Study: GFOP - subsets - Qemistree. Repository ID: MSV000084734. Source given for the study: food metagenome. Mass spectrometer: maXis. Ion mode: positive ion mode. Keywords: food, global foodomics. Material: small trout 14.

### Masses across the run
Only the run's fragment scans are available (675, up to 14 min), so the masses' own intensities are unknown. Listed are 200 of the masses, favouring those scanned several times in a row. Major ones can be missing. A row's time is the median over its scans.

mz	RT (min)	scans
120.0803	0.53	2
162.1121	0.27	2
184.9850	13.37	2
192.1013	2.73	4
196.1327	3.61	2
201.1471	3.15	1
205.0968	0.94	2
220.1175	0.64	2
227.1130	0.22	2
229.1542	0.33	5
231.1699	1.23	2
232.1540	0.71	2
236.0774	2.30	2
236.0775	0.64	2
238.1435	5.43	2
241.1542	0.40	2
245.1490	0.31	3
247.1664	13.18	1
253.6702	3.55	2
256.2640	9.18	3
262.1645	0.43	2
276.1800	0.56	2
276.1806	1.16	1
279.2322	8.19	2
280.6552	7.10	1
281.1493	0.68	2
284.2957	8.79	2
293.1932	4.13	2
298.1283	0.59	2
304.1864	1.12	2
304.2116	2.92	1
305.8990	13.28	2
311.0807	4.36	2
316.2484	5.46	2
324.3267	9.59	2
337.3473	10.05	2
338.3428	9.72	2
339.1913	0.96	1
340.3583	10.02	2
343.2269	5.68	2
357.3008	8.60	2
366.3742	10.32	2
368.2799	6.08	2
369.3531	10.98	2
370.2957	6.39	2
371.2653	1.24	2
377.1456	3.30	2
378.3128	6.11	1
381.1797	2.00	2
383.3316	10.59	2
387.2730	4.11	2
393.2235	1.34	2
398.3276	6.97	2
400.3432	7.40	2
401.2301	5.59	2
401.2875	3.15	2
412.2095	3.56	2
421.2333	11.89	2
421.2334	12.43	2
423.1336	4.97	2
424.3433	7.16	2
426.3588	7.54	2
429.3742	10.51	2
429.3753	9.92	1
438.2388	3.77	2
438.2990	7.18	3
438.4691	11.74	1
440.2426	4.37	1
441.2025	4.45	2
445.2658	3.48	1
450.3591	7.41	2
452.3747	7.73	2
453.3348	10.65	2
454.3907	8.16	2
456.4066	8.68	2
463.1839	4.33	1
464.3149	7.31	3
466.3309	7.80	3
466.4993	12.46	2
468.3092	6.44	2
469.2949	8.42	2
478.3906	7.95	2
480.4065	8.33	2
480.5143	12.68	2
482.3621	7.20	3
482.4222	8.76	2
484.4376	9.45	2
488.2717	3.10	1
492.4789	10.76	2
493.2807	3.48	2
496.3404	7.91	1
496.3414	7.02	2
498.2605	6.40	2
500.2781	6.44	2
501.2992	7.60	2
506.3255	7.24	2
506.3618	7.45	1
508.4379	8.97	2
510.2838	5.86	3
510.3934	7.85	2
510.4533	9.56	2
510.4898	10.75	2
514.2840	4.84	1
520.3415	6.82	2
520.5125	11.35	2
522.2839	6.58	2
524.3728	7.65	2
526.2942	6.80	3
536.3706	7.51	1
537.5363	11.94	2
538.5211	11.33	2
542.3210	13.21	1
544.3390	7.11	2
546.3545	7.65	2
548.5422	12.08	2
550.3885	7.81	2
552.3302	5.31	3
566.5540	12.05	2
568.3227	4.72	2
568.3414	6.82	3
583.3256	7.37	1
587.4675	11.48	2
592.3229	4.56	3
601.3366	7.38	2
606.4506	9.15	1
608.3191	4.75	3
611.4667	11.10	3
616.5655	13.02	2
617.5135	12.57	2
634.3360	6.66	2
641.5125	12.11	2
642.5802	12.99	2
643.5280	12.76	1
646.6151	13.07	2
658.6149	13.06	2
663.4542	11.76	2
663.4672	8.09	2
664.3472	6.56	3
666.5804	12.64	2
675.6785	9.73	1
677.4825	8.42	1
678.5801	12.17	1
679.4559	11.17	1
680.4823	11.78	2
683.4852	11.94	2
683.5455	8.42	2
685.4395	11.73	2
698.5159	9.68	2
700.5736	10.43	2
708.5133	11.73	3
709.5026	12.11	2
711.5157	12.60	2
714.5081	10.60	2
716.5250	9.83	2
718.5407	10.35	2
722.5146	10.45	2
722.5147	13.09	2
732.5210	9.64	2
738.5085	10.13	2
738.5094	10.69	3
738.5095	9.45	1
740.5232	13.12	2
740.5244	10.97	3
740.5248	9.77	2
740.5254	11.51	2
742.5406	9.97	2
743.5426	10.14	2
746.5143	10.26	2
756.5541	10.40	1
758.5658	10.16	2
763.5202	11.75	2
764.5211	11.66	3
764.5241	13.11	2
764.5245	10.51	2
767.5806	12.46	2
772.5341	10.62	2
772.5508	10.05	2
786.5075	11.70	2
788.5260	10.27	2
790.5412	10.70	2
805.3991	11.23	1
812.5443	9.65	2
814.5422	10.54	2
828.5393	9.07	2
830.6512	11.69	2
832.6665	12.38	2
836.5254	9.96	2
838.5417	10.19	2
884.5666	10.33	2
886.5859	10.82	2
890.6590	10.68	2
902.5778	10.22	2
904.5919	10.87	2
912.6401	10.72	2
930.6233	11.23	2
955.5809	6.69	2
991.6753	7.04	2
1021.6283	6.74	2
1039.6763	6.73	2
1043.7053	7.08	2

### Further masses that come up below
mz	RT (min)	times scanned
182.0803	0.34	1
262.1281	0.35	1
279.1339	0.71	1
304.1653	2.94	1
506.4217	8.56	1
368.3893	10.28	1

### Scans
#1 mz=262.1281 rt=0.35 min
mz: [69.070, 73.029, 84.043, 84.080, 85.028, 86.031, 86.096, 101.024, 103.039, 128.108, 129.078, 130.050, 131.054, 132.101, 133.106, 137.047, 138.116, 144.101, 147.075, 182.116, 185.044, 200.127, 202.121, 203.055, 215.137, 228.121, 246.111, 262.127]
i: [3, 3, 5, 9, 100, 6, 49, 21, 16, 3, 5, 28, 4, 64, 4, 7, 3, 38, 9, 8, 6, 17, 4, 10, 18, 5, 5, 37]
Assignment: CAR 4:1;O2, C11H19NO6, [M+H]+; acylcarnitine by its class-specific fragments.
Peaks: m/z 84.043 C4H6NO+ (C7H14O5 lost); m/z 84.080 C5H10N+ (C6H10O6 lost); m/z 85.028 C4H5O2+ (C7H15NO4 lost); m/z 86.096 C5H12N+ (C6H8O6 lost); m/z 101.024 C4H5O3+ (C7H15NO3 lost); m/z 103.039 C4H7O3+ (C7H13NO3 lost); m/z 130.050 C5H8NO3+ (C6H12O3 lost); m/z 132.101 C6H14NO2+ (C5H6O4 lost); m/z 144.101 C7H14NO2+ (C4H6O4 lost); m/z 182.116 C10H16NO2+ (CH4O4 lost); m/z 185.044 C8H9O5+; m/z 200.127 C10H18NO3+ (CH2O3 lost); m/z 203.055 C8H11O6+ (C3H9N lost); m/z 262.127 C11H20NO6+ precursor

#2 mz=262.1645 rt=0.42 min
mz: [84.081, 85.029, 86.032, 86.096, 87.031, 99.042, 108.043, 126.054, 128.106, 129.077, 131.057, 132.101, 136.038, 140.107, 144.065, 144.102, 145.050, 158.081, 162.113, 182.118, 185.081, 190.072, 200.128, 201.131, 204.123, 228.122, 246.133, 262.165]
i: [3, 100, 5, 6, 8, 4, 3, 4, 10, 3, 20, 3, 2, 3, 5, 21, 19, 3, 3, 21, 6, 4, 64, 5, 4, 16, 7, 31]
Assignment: acylcarnitine; CAR 5:0;O; C12H23NO5; [M+H]+.
Peaks: m/z 85.029 C4H5O2+ (C8H19NO3 lost); m/z 86.096 C5H12N+ (C7H12O5 lost); m/z 128.106 C7H14NO+ (C5H10O4 lost); m/z 144.065 C6H10NO3+ (C6H14O2 lost); m/z 144.102 C7H14NO2+ (C5H10O3 lost); m/z 145.050 C6H9O4+ (C6H15NO lost); m/z 182.118 C10H16NO2+; m/z 185.081 C9H13O4+; m/z 200.128 C10H18NO3+ (C2H6O2 lost); m/z 228.122 C11H18NO4+; m/z 246.133 C11H20NO5+ (CH4 lost); m/z 262.165 C12H24NO5+ precursor

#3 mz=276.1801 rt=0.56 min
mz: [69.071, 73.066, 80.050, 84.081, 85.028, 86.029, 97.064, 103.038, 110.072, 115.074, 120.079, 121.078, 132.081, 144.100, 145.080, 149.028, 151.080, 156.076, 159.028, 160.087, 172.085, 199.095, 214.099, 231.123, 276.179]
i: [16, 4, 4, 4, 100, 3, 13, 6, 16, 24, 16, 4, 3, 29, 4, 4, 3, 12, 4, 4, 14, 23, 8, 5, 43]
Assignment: [M+H]+ of CAR 6:0;O, C13H25NO5 (rule-based lipid annotation). Only the carbons, unsaturation and extra oxygens of the chain are known.
Peaks: m/z 69.071 C5H9+; m/z 80.050 C5H6N+; m/z 85.028 C4H5O2+ (C9H21NO3 lost); m/z 97.064 C6H9O+ (C7H17NO4 lost); m/z 103.038 C4H7O3+ (C9H19NO2 lost); m/z 115.074 C6H11O2+ (C7H15NO3 lost); m/z 120.079 C8H10N+; m/z 144.100 C7H14NO2+ (C6H12O3 lost); m/z 199.095 C10H15O4+; m/z 231.123 C11H19O5+ (C2H7N lost); m/z 276.179 C13H26NO5+ precursor

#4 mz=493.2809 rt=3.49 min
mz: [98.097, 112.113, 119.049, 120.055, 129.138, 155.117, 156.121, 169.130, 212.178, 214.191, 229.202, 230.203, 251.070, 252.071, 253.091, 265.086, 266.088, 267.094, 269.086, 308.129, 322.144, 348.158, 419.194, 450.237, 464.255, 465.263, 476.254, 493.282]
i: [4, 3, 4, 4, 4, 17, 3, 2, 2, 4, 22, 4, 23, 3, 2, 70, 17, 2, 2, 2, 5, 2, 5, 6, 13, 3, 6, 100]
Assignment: [M+H]+ of C28H36N4O4; a weak lead is O=C1C2c3cc(ccc3OC2c2ccc(O)cc2)C2CC(O)=NCCCN1CCCCNCCCN2 or something close to it.
Peaks: m/z 98.097 C6H12N+; m/z 112.113 C7H14N+; m/z 119.049 C8H7O+; m/z 120.055 C6H6N3+; m/z 129.138 C7H17N2+; m/z 155.117 C8H15N2O+; m/z 214.191 C11H24N3O+; m/z 229.202 C11H25N4O+; m/z 251.070 C16H11O3+; m/z 265.086 C17H13O3+; m/z 322.144 C20H20NO3+ (C8H17N3O lost); m/z 419.194 C25H27N2O4+ (C3H10N2 lost); m/z 450.237 C26H32N3O4+ (C2H5N lost); m/z 464.255 C27H34N3O4+ (CH3N lost); m/z 476.254 C28H34N3O4+ (NH3 lost); m/z 493.282 C28H37N4O4+ precursor
Ranked candidates for C28H36N4O4 [M+H]+: 0.35 O=C1C2c3cc(ccc3OC2c2ccc(O)cc2)C2CC(O)=NCCCN1CCCCNCCCN2; 0.12 O=C1CC2NCCCNCCCCN(CCCN1)C(=O)C=Cc1ccc(O)c(c1)Oc1ccc2cc1; 0.11 O=C1CC2NCCCNCCCCN(CCCN1)C(=O)C1c3c(cccc32)OC1c1ccc(O)cc1; 0.06 O=C1CC2NCCCCNCCCN(CCCN1)C(=O)C1c3cc2ccc3OC1c1ccc(O)cc1; 0.36 something else

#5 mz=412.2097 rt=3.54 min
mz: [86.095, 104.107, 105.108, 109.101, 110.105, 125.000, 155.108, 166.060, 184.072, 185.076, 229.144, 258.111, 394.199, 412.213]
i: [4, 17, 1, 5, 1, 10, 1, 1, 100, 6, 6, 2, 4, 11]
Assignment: Tentatively the lipid LPC 9:1;O (C17H34NO8P, [M+H]+).
Peaks: m/z 104.107 C5H14NO+; m/z 109.101 C8H13+; m/z 125.000 C2H6O4P+; m/z 229.144 C12H21O4+ (C5H14NO4P lost); m/z 412.213 C17H35NO8P+ precursor

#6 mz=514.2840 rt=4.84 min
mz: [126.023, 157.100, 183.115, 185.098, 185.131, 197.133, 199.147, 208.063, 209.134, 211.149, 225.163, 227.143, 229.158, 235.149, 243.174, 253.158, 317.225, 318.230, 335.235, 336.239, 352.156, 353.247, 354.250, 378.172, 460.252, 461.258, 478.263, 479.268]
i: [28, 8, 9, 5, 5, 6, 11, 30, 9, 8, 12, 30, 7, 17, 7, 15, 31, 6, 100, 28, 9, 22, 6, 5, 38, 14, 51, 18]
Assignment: Tentatively 7-oxo-taurodeoxycholate, CC(CCC(=O)NCCS(=O)(=O)O)C1CCC2C3C(=O)CC4CC(O)CCC4(C)C3CC(O)C12C (C26H43NO7S, [M+H]+). Likely class: Steroids and steroid derivatives.
Peaks: m/z 126.023 C2H8NO3S+; m/z 157.100 C12H13+; m/z 183.115 C14H15+; m/z 185.098 C10H17OS+; m/z 185.131 C14H17+; m/z 197.133 C15H17+; m/z 199.147 C15H19+; m/z 208.063 C7H14NO4S+; m/z 209.134 C13H21S+; m/z 211.149 C16H19+; m/z 225.163 C17H21+; m/z 227.143 C16H19O+; m/z 229.158 C16H21O+; m/z 243.174 C17H23O+; m/z 253.158 C18H21O+; m/z 317.225 C24H29+; m/z 335.235 C24H31O+; m/z 352.156 C18H26NO4S+ (C8H18O3 lost); m/z 353.247 C24H33O2+; m/z 460.252 C26H38NO4S+ (3 H2O lost); m/z 461.258 C23H41O7S+ (C3H3N lost); m/z 478.263 C26H40NO5S+ (2 H2O lost)
Ranked candidates for C26H43NO7S [M+H]+: 0.52 7-oxo-taurodeoxycholate, CC(CCC(=O)NCCS(=O)(=O)O)C1CCC2C3C(=O)CC4CC(O)CCC4(C)C3CC(O)C12C; 0.48 something else

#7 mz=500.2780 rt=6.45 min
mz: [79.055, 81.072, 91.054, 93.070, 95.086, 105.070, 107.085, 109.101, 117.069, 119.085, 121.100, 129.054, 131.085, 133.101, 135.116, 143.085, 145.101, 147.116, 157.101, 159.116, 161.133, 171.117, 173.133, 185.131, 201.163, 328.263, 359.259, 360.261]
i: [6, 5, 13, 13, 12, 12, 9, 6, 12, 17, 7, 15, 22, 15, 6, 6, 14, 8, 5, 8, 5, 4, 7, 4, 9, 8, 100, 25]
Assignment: Level 3: LPE 20:5 | C25H42NO7P | [M+H]+.
Peaks: m/z 79.055 C6H7+; m/z 91.054 C7H7+; m/z 93.070 C7H9+; m/z 95.086 C7H11+; m/z 105.070 C8H9+; m/z 107.085 C8H11+; m/z 109.101 C8H13+; m/z 117.069 C9H9+; m/z 119.085 C9H11+; m/z 121.100 C9H13+; m/z 129.054 C6H9O3+; m/z 131.085 C10H11+; m/z 133.101 C10H13+; m/z 135.116 C10H15+; m/z 143.085 C11H11+; m/z 145.101 C11H13+; m/z 147.116 C11H15+; m/z 157.101 C12H13+; m/z 159.116 C12H15+; m/z 161.133 C12H17+; m/z 171.117 C13H15+; m/z 173.133 C13H17+; m/z 185.131 C14H17+; m/z 201.163 C15H21+; m/z 328.263 C22H34NO+ (C3H9O6P lost); m/z 359.259 C23H35O3+ (C2H8NO4P lost)

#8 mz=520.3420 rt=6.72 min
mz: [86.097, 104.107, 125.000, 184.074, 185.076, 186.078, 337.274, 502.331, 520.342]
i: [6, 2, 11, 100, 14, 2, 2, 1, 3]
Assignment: LPC 18:2, C26H50NO7P, [M+H]+ (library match).
Peaks: m/z 86.097 C5H12N+; m/z 104.107 C5H14NO+; m/z 125.000 C2H6O4P+; m/z 502.331 C26H49NO6P+ (H2O lost); m/z 520.342 C26H51NO7P+ precursor

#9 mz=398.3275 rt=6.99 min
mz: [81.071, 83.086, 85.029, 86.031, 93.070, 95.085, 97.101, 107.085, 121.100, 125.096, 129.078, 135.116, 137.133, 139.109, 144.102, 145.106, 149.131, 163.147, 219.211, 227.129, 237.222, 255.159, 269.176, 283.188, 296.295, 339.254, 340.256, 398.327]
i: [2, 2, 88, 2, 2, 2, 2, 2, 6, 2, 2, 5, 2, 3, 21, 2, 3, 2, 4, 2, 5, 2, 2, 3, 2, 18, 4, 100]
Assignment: Lipid: CAR 16:1 (C23H43NO4, [M+H]+).
Peaks: m/z 85.029 C4H5O2+; m/z 121.100 C9H13+; m/z 135.116 C10H15+; m/z 144.102 C7H14NO2+; m/z 219.211 C16H27+ (C7H17NO4 lost); m/z 237.222 C16H29O+ (C7H15NO3 lost); m/z 339.254 C20H35O4+ (C3H9N lost); m/z 398.327 C23H44NO4+ precursor

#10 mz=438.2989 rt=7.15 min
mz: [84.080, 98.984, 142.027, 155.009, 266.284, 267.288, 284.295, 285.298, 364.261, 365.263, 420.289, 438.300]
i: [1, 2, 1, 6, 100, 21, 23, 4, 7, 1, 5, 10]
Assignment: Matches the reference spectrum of LPE O-16:1: C21H44NO6P, ion [M+H]+. Belongs to ether lysophosphatidylethanolamine.
Peaks: m/z 84.080 C5H10N+; m/z 98.984 H4O4P+; m/z 142.027 C2H9NO4P+; m/z 266.284 C18H36N+ (C3H9O6P lost); m/z 284.295 C18H38NO+ (C3H7O5P lost); m/z 364.261 C18H39NO4P+ (C3H6O2 lost); m/z 420.289 C21H43NO5P+ (H2O lost); m/z 438.300 C21H45NO6P+ precursor

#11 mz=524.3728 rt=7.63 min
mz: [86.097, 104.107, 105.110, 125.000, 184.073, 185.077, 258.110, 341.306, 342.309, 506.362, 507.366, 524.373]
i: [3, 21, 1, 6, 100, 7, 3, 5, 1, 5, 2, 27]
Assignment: [M+H]+ of LPC 18:0, C26H54NO7P (rule-based lipid annotation).
Peaks: m/z 104.107 C5H14NO+; m/z 125.000 C2H6O4P+; m/z 341.306 C21H41O3+ (C5H14NO4P lost); m/z 506.362 C26H53NO6P+ (H2O lost); m/z 524.373 C26H55NO7P+ precursor

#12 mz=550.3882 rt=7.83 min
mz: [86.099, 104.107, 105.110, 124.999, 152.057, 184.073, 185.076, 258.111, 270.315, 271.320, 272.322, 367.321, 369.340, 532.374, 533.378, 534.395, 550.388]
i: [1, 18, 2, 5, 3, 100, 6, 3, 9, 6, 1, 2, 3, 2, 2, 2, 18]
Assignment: Fragments are those of a lysophosphatidylcholine. Mass fits LPC 20:1, C28H56NO7P, as [M+H]+. The chain is known only by its carbons and double bonds.
Peaks: m/z 104.107 C5H14NO+; m/z 124.999 C2H6O4P+; m/z 270.315 C18H40N+; m/z 550.388 C28H57NO7P+ precursor

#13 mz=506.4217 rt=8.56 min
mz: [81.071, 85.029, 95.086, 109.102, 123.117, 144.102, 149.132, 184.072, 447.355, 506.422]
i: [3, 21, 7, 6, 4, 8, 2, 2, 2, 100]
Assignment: Tentatively the lipid CAR 24:3 (C31H56NO4, [M]+).
Peaks: m/z 81.071 C6H9+; m/z 85.029 C4H5O2+; m/z 95.086 C7H11+; m/z 109.102 C8H13+; m/z 123.117 C9H15+; m/z 144.102 C7H14NO2+; m/z 149.132 C11H17+; m/z 506.422 C31H56NO4+ precursor

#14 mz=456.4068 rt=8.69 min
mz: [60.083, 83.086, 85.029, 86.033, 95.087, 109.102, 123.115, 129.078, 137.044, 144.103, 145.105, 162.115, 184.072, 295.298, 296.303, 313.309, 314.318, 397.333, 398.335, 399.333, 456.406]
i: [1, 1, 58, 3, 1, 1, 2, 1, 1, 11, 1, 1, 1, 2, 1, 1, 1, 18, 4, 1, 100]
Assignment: Fragments are those of a acylcarnitine. Mass fits CAR 20:0, C27H53NO4, as [M+H]+.
Peaks: m/z 85.029 C4H5O2+; m/z 144.103 C7H14NO2+; m/z 295.298 C20H39O+ (C7H15NO3 lost); m/z 397.333 C24H45O4+ (C3H9N lost); m/z 456.406 C27H54NO4+ precursor

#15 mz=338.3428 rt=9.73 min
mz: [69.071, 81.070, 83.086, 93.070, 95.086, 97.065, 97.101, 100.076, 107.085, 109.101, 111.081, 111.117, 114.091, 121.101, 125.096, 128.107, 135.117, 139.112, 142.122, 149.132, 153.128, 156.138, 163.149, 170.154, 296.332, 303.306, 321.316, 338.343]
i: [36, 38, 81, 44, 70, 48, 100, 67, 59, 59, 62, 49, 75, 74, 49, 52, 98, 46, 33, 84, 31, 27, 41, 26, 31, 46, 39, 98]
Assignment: C22H43NO, seen as [M+H]+: FA 22:1 amide.
Peaks: m/z 69.071 C5H9+; m/z 81.070 C6H9+; m/z 83.086 C6H11+; m/z 93.070 C7H9+; m/z 95.086 C7H11+; m/z 97.065 C6H9O+; m/z 97.101 C7H13+; m/z 100.076 C5H10NO+; m/z 107.085 C8H11+; m/z 109.101 C8H13+; m/z 111.081 C7H11O+; m/z 111.117 C8H15+; m/z 114.091 C6H12NO+; m/z 121.101 C9H13+; m/z 125.096 C8H13O+; m/z 128.107 C7H14NO+; m/z 135.117 C10H15+; m/z 139.112 C9H15O+ (C13H29N lost); m/z 142.122 C8H16NO+ (C14H28 lost); m/z 149.132 C11H17+; m/z 153.128 C10H17O+ (C12H27N lost); m/z 156.138 C9H18NO+ (C13H26 lost); m/z 163.149 C12H19+; m/z 170.154 C10H20NO+ (C12H24 lost); m/z 303.306 C22H39+ (H2O + NH3 lost); m/z 321.316 C22H41O+ (NH3 lost); m/z 338.343 C22H44NO+ precursor

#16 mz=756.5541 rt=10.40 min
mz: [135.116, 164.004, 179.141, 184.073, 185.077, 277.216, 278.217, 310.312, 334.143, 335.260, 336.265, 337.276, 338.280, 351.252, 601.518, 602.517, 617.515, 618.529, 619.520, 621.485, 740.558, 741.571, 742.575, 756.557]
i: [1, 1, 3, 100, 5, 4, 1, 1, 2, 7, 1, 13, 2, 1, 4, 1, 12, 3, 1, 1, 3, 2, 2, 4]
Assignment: Level 3: PC 34:3 | C42H78NO8P | [M+H]+. Only the total of carbons and double bonds is known.
Peaks: m/z 277.216 C18H29O2+; m/z 601.518 C39H69O4+ (C3H10NO4P lost); m/z 617.515 C39H69O5+ (C3H10NO3P lost); m/z 756.557 C42H79NO8P+ precursor

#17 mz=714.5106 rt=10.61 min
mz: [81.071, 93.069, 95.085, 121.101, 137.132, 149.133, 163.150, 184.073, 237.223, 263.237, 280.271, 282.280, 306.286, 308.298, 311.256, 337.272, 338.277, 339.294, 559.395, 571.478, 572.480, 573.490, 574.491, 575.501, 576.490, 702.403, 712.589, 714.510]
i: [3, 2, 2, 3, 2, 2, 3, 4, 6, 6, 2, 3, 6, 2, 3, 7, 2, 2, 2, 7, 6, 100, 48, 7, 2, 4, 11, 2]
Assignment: phosphatidylethanolamine; PE 34:3; C39H72NO8P; [M+H]+.
Peaks: m/z 237.223 C16H29O+; m/z 263.237 C18H31O+; m/z 337.272 C21H37O3+; m/z 572.480 C33H67NO4P+ (C6H6O4 lost); m/z 573.490 C37H65O4+ (C2H8NO4P lost); m/z 575.501 C37H67O4+ (C2H6NO4P lost); m/z 714.510 C39H73NO8P+ precursor

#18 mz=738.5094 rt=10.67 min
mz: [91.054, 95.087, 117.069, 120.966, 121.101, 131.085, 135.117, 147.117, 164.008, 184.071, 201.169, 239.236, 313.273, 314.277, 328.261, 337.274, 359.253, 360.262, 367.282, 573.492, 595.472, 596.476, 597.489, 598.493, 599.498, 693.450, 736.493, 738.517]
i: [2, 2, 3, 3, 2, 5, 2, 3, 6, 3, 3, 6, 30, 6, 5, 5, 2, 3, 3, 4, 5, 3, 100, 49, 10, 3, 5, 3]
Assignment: PE 36:5, C41H72NO8P, [M+H]+; phosphatidylethanolamine by its class-specific fragments.
Peaks: m/z 131.085 C10H11+; m/z 239.236 C16H31O+; m/z 313.273 C19H37O3+; m/z 328.261 C22H34NO+; m/z 337.274 C21H37O3+; m/z 597.489 C39H65O4+ (C2H8NO4P lost)

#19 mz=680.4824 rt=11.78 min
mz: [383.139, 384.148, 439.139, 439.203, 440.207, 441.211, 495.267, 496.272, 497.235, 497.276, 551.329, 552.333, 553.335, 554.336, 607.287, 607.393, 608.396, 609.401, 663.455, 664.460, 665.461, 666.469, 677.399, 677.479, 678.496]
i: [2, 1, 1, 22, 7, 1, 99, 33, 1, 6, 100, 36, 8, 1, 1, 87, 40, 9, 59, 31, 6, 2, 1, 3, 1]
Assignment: Likely Tris(2,4-di-tert-butylphenyl)phosphate, CC(C)(C)c1ccc(OP(=O)(Oc2ccc(C(C)(C)C)cc2C(C)(C)C)Oc2ccc(C(C)(C)C)cc2C(C)(C)C)c(C(C)(C)C)c1 (C42H63O4P, [M+NH4]+). Likely class: Organic phosphoric acids and derivatives.
Peaks: m/z 439.203 C26H32O4P+; m/z 495.267 C30H40O4P+ (C12H27N lost); m/z 551.329 C34H48O4P+ (C8H19N lost); m/z 607.393 C38H56O4P+ (C4H11N lost); m/z 663.455 C42H64O4P+ (NH3 lost)
Ranked candidates for C42H63O4P [M+NH4]+: 0.80 Tris(2,4-di-tert-butylphenyl)phosphate, CC(C)(C)c1ccc(OP(=O)(Oc2ccc(C(C)(C)C)cc2C(C)(C)C)Oc2ccc(C(C)(C)C)cc2C(C)(C)C)c(C(C)(C)C)c1; 0.20 something else

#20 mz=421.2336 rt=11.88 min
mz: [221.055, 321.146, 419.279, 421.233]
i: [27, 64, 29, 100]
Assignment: Likely Tri(butoxyethyl)phosphate, CCCCOCCOP(=O)(OCCOCCCC)OCCOCCCC or a close isomer (C18H39O7P, [M+Na]+). Likely class: Organic phosphoric acids and derivatives.
Peaks: m/z 221.055 C6H15NaO5P+; m/z 321.146 C12H27NaO6P+ (C6H12O lost); m/z 421.233 C18H39NaO7P+ precursor
Ranked candidates for C18H39O7P [M+Na]+: 0.52 Tri(butoxyethyl)phosphate, CCCCOCCOP(=O)(OCCOCCCC)OCCOCCCC; 0.07 tris(5-methoxypentyl) phosphate, COCCCCCOP(=O)(OCCCCCOC)OCCCCCOC; 0.41 something else

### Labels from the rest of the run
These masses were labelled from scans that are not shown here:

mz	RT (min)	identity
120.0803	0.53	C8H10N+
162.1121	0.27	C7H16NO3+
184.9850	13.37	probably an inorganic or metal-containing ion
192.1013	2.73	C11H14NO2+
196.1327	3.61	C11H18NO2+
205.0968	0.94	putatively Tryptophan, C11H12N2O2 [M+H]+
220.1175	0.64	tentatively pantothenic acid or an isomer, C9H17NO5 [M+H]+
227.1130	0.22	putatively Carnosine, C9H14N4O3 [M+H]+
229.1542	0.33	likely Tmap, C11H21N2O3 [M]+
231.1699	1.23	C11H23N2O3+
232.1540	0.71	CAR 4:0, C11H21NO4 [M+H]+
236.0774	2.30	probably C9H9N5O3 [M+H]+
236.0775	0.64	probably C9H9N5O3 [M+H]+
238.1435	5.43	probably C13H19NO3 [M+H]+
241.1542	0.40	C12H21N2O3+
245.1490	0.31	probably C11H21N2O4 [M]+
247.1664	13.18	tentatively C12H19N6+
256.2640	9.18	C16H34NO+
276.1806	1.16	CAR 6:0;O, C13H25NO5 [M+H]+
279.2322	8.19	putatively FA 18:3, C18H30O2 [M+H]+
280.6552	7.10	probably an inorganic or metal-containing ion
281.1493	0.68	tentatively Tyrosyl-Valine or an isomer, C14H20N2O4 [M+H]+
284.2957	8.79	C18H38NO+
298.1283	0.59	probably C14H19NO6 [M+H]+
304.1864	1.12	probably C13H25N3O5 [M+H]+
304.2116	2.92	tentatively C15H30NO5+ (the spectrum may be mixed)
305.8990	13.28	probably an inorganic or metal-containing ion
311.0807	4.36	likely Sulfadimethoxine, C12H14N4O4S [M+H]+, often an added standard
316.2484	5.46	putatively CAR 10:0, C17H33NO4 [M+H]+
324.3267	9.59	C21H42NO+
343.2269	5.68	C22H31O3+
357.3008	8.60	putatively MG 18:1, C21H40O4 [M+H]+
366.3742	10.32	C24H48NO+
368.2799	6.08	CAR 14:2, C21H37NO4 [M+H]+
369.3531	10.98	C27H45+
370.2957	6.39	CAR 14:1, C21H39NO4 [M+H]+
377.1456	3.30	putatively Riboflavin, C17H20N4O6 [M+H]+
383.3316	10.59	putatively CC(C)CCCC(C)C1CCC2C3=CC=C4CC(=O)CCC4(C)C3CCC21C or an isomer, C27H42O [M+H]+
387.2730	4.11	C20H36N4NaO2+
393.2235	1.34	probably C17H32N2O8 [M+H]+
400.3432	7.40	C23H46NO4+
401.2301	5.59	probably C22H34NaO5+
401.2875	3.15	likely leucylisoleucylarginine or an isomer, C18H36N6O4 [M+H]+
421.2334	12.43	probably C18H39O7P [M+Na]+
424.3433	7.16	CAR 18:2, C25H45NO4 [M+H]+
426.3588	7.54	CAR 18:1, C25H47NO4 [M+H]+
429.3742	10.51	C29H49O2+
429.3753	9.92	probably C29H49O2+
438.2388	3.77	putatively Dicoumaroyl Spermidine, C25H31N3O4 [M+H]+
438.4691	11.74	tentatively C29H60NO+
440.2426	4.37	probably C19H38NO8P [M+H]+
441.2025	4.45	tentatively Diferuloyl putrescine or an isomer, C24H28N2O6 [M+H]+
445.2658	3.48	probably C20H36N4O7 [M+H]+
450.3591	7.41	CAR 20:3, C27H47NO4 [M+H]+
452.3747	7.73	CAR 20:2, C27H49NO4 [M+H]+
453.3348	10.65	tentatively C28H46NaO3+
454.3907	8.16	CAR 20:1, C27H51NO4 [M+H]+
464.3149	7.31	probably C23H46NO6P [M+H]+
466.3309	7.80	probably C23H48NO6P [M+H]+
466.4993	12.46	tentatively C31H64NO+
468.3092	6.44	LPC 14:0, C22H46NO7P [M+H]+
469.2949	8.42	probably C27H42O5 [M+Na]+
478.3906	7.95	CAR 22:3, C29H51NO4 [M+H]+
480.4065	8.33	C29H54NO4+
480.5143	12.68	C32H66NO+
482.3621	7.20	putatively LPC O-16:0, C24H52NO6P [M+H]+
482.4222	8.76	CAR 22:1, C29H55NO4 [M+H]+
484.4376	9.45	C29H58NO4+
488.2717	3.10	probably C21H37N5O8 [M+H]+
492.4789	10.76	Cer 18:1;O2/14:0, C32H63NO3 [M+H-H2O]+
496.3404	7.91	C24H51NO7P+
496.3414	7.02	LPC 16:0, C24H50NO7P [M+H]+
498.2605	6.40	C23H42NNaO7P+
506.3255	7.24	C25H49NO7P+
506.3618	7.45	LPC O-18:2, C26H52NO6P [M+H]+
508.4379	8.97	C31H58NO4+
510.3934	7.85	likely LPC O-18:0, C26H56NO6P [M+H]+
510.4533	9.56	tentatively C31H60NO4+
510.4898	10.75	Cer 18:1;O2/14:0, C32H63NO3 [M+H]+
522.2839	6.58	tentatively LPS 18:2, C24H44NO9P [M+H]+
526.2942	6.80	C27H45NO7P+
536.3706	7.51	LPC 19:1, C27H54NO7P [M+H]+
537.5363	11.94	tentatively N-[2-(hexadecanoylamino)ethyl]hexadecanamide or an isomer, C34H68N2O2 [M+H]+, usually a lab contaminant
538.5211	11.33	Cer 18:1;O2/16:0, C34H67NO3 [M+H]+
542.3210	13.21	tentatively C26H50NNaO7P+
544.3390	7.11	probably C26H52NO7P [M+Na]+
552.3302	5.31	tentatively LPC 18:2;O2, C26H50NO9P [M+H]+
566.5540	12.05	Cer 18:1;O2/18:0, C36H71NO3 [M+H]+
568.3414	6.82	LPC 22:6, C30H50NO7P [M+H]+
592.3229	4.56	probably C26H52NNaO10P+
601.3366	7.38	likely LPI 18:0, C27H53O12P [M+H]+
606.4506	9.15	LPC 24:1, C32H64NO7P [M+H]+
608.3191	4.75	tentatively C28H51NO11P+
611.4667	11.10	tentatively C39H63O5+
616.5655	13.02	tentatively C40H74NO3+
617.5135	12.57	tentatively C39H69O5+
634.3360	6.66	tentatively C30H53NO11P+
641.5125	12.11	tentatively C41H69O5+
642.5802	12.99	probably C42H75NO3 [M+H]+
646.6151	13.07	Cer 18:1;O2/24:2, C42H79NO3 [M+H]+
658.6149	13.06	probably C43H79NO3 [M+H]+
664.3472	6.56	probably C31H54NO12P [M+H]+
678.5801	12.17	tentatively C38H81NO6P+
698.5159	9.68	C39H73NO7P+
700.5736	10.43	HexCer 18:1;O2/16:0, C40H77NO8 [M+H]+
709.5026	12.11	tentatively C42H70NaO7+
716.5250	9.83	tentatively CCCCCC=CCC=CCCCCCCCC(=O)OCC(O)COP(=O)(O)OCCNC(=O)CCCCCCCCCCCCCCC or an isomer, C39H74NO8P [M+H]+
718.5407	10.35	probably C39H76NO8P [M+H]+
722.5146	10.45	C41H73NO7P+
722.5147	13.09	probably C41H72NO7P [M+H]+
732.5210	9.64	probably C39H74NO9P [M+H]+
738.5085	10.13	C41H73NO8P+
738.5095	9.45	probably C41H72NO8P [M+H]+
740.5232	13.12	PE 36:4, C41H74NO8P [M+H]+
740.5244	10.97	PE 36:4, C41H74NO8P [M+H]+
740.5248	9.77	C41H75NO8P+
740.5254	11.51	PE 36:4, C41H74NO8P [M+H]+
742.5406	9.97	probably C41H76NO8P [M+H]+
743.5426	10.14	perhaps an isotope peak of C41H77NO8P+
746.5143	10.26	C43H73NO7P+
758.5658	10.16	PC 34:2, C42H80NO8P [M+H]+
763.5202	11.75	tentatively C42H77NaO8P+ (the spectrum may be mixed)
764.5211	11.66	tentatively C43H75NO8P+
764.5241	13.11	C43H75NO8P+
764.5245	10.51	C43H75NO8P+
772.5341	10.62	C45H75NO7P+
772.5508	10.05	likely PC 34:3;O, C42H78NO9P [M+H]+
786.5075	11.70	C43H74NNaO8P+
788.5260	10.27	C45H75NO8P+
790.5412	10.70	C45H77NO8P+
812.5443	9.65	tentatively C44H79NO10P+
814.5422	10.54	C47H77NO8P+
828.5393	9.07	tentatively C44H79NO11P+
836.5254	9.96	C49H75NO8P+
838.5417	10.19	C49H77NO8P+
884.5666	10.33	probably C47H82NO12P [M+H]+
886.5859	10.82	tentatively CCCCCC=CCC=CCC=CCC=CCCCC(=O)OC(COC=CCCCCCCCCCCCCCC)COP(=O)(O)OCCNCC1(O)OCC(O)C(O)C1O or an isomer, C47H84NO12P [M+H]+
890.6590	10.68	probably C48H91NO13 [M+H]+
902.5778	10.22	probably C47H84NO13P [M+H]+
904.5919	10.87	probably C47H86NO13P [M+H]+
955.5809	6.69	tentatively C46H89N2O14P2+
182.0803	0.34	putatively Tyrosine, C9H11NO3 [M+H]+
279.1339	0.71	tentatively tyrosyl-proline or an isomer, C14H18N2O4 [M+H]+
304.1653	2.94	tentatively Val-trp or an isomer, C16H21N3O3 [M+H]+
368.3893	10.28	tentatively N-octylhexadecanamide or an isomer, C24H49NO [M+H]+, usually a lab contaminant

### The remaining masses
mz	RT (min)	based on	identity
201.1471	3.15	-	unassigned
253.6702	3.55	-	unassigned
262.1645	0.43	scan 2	CAR 5:0;O, C12H23NO5 [M+H]+
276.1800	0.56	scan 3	CAR 6:0;O, C13H25NO5 [M+H]+
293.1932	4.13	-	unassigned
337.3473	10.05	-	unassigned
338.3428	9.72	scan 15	putatively FA 22:1 amide, C22H43NO [M+H]+, usually a lab contaminant
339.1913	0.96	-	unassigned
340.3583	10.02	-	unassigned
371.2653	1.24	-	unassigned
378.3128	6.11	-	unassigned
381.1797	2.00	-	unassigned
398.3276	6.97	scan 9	CAR 16:1, C23H43NO4 [M+H]+
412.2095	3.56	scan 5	tentatively LPC 9:1;O, C17H34NO8P [M+H]+
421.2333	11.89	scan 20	likely Tri(butoxyethyl)phosphate or an isomer, C18H39O7P [M+Na]+, usually a lab contaminant
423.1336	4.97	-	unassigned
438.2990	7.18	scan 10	putatively LPE O-16:1, C21H44NO6P [M+H]+
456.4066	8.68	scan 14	CAR 20:0, C27H53NO4 [M+H]+
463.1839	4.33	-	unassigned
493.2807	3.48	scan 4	tentatively O=C1C2c3cc(ccc3OC2c2ccc(O)cc2)C2CC(O)=NCCCN1CCCCNCCCN2 or an isomer, C28H36N4O4 [M+H]+
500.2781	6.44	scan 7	LPE 20:5, C25H42NO7P [M+H]+
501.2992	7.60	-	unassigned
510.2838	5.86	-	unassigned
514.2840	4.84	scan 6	tentatively 7-oxo-taurodeoxycholate, C26H43NO7S [M+H]+
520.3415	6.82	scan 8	putatively LPC 18:2, C26H50NO7P [M+H]+
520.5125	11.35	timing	probably [M+H-H2O]+ of the molecule that gives 538.5211 (Cer 18:1;O2/16:0)
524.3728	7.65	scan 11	LPC 18:0, C26H54NO7P [M+H]+
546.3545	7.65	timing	probably [M+Na]+ of the molecule that gives 524.3728 (LPC 18:0)
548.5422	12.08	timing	probably [M+H-H2O]+ of the molecule that gives 566.5540 (Cer 18:1;O2/18:0)
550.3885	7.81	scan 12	LPC 20:1, C28H56NO7P [M+H]+
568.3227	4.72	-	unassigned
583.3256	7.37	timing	probably [M+H-H2O]+ of the molecule that gives 601.3366 (likely LPI 18:0)
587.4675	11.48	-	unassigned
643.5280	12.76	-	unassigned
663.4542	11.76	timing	probably [M+H]+ of the molecule that gives 680.4823 (likely Tris(2,4-di-tert-butylphenyl)phosphate), usually a lab contaminant
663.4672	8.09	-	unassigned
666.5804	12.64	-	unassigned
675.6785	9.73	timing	probably [2M+H]+ of the molecule that gives 338.3428 (putatively FA 22:1 amide), usually a lab contaminant
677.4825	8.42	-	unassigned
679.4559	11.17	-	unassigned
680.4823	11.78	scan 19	likely Tris(2,4-di-tert-butylphenyl)phosphate, C42H63O4P [M+NH4]+, usually a lab contaminant
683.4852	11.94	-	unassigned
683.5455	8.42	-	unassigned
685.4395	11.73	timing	probably [M+Na]+ of the molecule that gives 680.4823 (likely Tris(2,4-di-tert-butylphenyl)phosphate), usually a lab contaminant
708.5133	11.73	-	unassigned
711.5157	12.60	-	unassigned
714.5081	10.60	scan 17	PE 34:3, C39H72NO8P [M+H]+
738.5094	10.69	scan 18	PE 36:5, C41H72NO8P [M+H]+
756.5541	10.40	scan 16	PC 34:3, C42H78NO8P [M+H]+
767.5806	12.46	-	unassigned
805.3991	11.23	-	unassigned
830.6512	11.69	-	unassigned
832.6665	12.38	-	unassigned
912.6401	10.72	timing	probably [M+Na]+ of the molecule that gives 890.6590 (C48H91NO13)
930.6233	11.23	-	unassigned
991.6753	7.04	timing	probably [2M+H]+ of the molecule that gives 496.3414 (LPC 16:0)
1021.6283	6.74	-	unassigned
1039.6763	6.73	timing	probably [2M+H]+ of the molecule that gives 520.3415 (putatively LPC 18:2)
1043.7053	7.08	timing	probably [2M+H]+ of the molecule that gives 544.3390 (C26H52NO7P)
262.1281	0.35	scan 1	CAR 4:1;O2, C11H19NO6 [M+H]+
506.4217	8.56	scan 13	tentatively CAR 24:3, C31H56NO4 [M]+

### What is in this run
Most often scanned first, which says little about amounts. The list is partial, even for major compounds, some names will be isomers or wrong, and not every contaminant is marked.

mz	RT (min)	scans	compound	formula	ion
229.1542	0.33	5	likely Tmap	C11H21N2O3	[M]+
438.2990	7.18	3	putatively LPE O-16:1	C21H44NO6P	[M+H]+
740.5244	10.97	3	PE 36:4	C41H74NO8P	[M+H]+
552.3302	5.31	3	tentatively LPC 18:2;O2	C26H50NO9P	[M+H]+
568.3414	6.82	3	LPC 22:6	C30H50NO7P	[M+H]+
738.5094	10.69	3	PE 36:5	C41H72NO8P	[M+H]+
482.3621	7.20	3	putatively LPC O-16:0	C24H52NO6P	[M+H]+
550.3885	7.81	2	LPC 20:1	C28H56NO7P	[M+H]+
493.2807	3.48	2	tentatively O=C1C2c3cc(ccc3OC2c2ccc(O)cc2)C2CC(O)=NCCCN1CCCCNCCCN2 or an isomer	C28H36N4O4	[M+H]+
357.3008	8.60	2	putatively MG 18:1	C21H40O4	[M+H]+
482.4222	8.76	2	CAR 22:1	C29H55NO4	[M+H]+
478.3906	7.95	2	CAR 22:3	C29H51NO4	[M+H]+
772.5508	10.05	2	likely PC 34:3;O	C42H78NO9P	[M+H]+
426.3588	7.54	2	CAR 18:1	C25H47NO4	[M+H]+
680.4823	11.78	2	likely Tris(2,4-di-tert-butylphenyl)phosphate, usually a lab contaminant	C42H63O4P	[M+NH4]+
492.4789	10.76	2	Cer 18:1;O2/14:0	C32H63NO3	[M+H-H2O]+
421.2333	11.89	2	likely Tri(butoxyethyl)phosphate or an isomer, usually a lab contaminant	C18H39O7P	[M+Na]+
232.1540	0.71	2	CAR 4:0	C11H21NO4	[M+H]+
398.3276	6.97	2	CAR 16:1	C23H43NO4	[M+H]+
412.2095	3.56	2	tentatively LPC 9:1;O	C17H34NO8P	[M+H]+
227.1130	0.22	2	putatively Carnosine	C9H14N4O3	[M+H]+
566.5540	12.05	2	Cer 18:1;O2/18:0	C36H71NO3	[M+H]+
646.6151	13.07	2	Cer 18:1;O2/24:2	C42H79NO3	[M+H]+
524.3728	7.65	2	LPC 18:0	C26H54NO7P	[M+H]+
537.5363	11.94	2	tentatively N-[2-(hexadecanoylamino)ethyl]hexadecanamide or an isomer, usually a lab contaminant	C34H68N2O2	[M+H]+
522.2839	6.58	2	tentatively LPS 18:2	C24H44NO9P	[M+H]+
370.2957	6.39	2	CAR 14:1	C21H39NO4	[M+H]+
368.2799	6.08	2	CAR 14:2	C21H37NO4	[M+H]+
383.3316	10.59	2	putatively CC(C)CCCC(C)C1CCC2C3=CC=C4CC(=O)CCC4(C)C3CCC21C or an isomer	C27H42O	[M+H]+
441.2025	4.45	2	tentatively Diferuloyl putrescine or an isomer	C24H28N2O6	[M+H]+
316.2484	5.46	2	putatively CAR 10:0	C17H33NO4	[M+H]+
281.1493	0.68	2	tentatively Tyrosyl-Valine or an isomer	C14H20N2O4	[M+H]+
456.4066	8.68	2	CAR 20:0	C27H53NO4	[M+H]+
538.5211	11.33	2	Cer 18:1;O2/16:0	C34H67NO3	[M+H]+
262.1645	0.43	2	CAR 5:0;O	C12H23NO5	[M+H]+
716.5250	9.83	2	tentatively CCCCCC=CCC=CCCCCCCCC(=O)OCC(O)COP(=O)(O)OCCNC(=O)CCCCCCCCCCCCCCC or an isomer	C39H74NO8P	[M+H]+
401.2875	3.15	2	likely leucylisoleucylarginine or an isomer	C18H36N6O4	[M+H]+
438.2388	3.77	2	putatively Dicoumaroyl Spermidine	C25H31N3O4	[M+H]+
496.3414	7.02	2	LPC 16:0	C24H50NO7P	[M+H]+
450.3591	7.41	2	CAR 20:3	C27H47NO4	[M+H]+
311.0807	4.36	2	likely Sulfadimethoxine, often an added standard	C12H14N4O4S	[M+H]+
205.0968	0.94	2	putatively Tryptophan	C11H12N2O2	[M+H]+
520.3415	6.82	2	putatively LPC 18:2	C26H50NO7P	[M+H]+
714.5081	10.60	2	PE 34:3	C39H72NO8P	[M+H]+
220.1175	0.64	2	tentatively pantothenic acid or an isomer	C9H17NO5	[M+H]+
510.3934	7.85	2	likely LPC O-18:0	C26H56NO6P	[M+H]+
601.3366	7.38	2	likely LPI 18:0	C27H53O12P	[M+H]+
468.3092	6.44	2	LPC 14:0	C22H46NO7P	[M+H]+
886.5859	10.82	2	tentatively CCCCCC=CCC=CCC=CCC=CCCCC(=O)OC(COC=CCCCCCCCCCCCCCC)COP(=O)(O)OCCNCC1(O)OCC(O)C(O)C1O or an isomer	C47H84NO12P	[M+H]+
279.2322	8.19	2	putatively FA 18:3	C18H30O2	[M+H]+
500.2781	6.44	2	LPE 20:5	C25H42NO7P	[M+H]+
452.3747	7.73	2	CAR 20:2	C27H49NO4	[M+H]+
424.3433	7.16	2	CAR 18:2	C25H45NO4	[M+H]+
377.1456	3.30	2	putatively Riboflavin	C17H20N4O6	[M+H]+
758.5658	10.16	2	PC 34:2	C42H80NO8P	[M+H]+
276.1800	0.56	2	CAR 6:0;O	C13H25NO5	[M+H]+
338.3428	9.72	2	putatively FA 22:1 amide, usually a lab contaminant	C22H43NO	[M+H]+
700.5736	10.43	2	HexCer 18:1;O2/16:0	C40H77NO8	[M+H]+
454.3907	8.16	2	CAR 20:1	C27H51NO4	[M+H]+
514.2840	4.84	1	tentatively 7-oxo-taurodeoxycholate	C26H43NO7S	[M+H]+
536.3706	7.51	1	LPC 19:1	C27H54NO7P	[M+H]+
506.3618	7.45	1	LPC O-18:2	C26H52NO6P	[M+H]+
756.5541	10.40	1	PC 34:3	C42H78NO8P	[M+H]+
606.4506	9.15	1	LPC 24:1	C32H64NO7P	[M+H]+
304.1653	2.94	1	tentatively Val-trp or an isomer	C16H21N3O3	[M+H]+
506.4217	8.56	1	tentatively CAR 24:3	C31H56NO4	[M]+
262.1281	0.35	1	CAR 4:1;O2	C11H19NO6	[M+H]+
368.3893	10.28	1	tentatively N-octylhexadecanamide or an isomer, usually a lab contaminant	C24H49NO	[M+H]+
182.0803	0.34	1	putatively Tyrosine	C9H11NO3	[M+H]+
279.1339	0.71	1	tentatively tyrosyl-proline or an isomer	C14H18N2O4	[M+H]+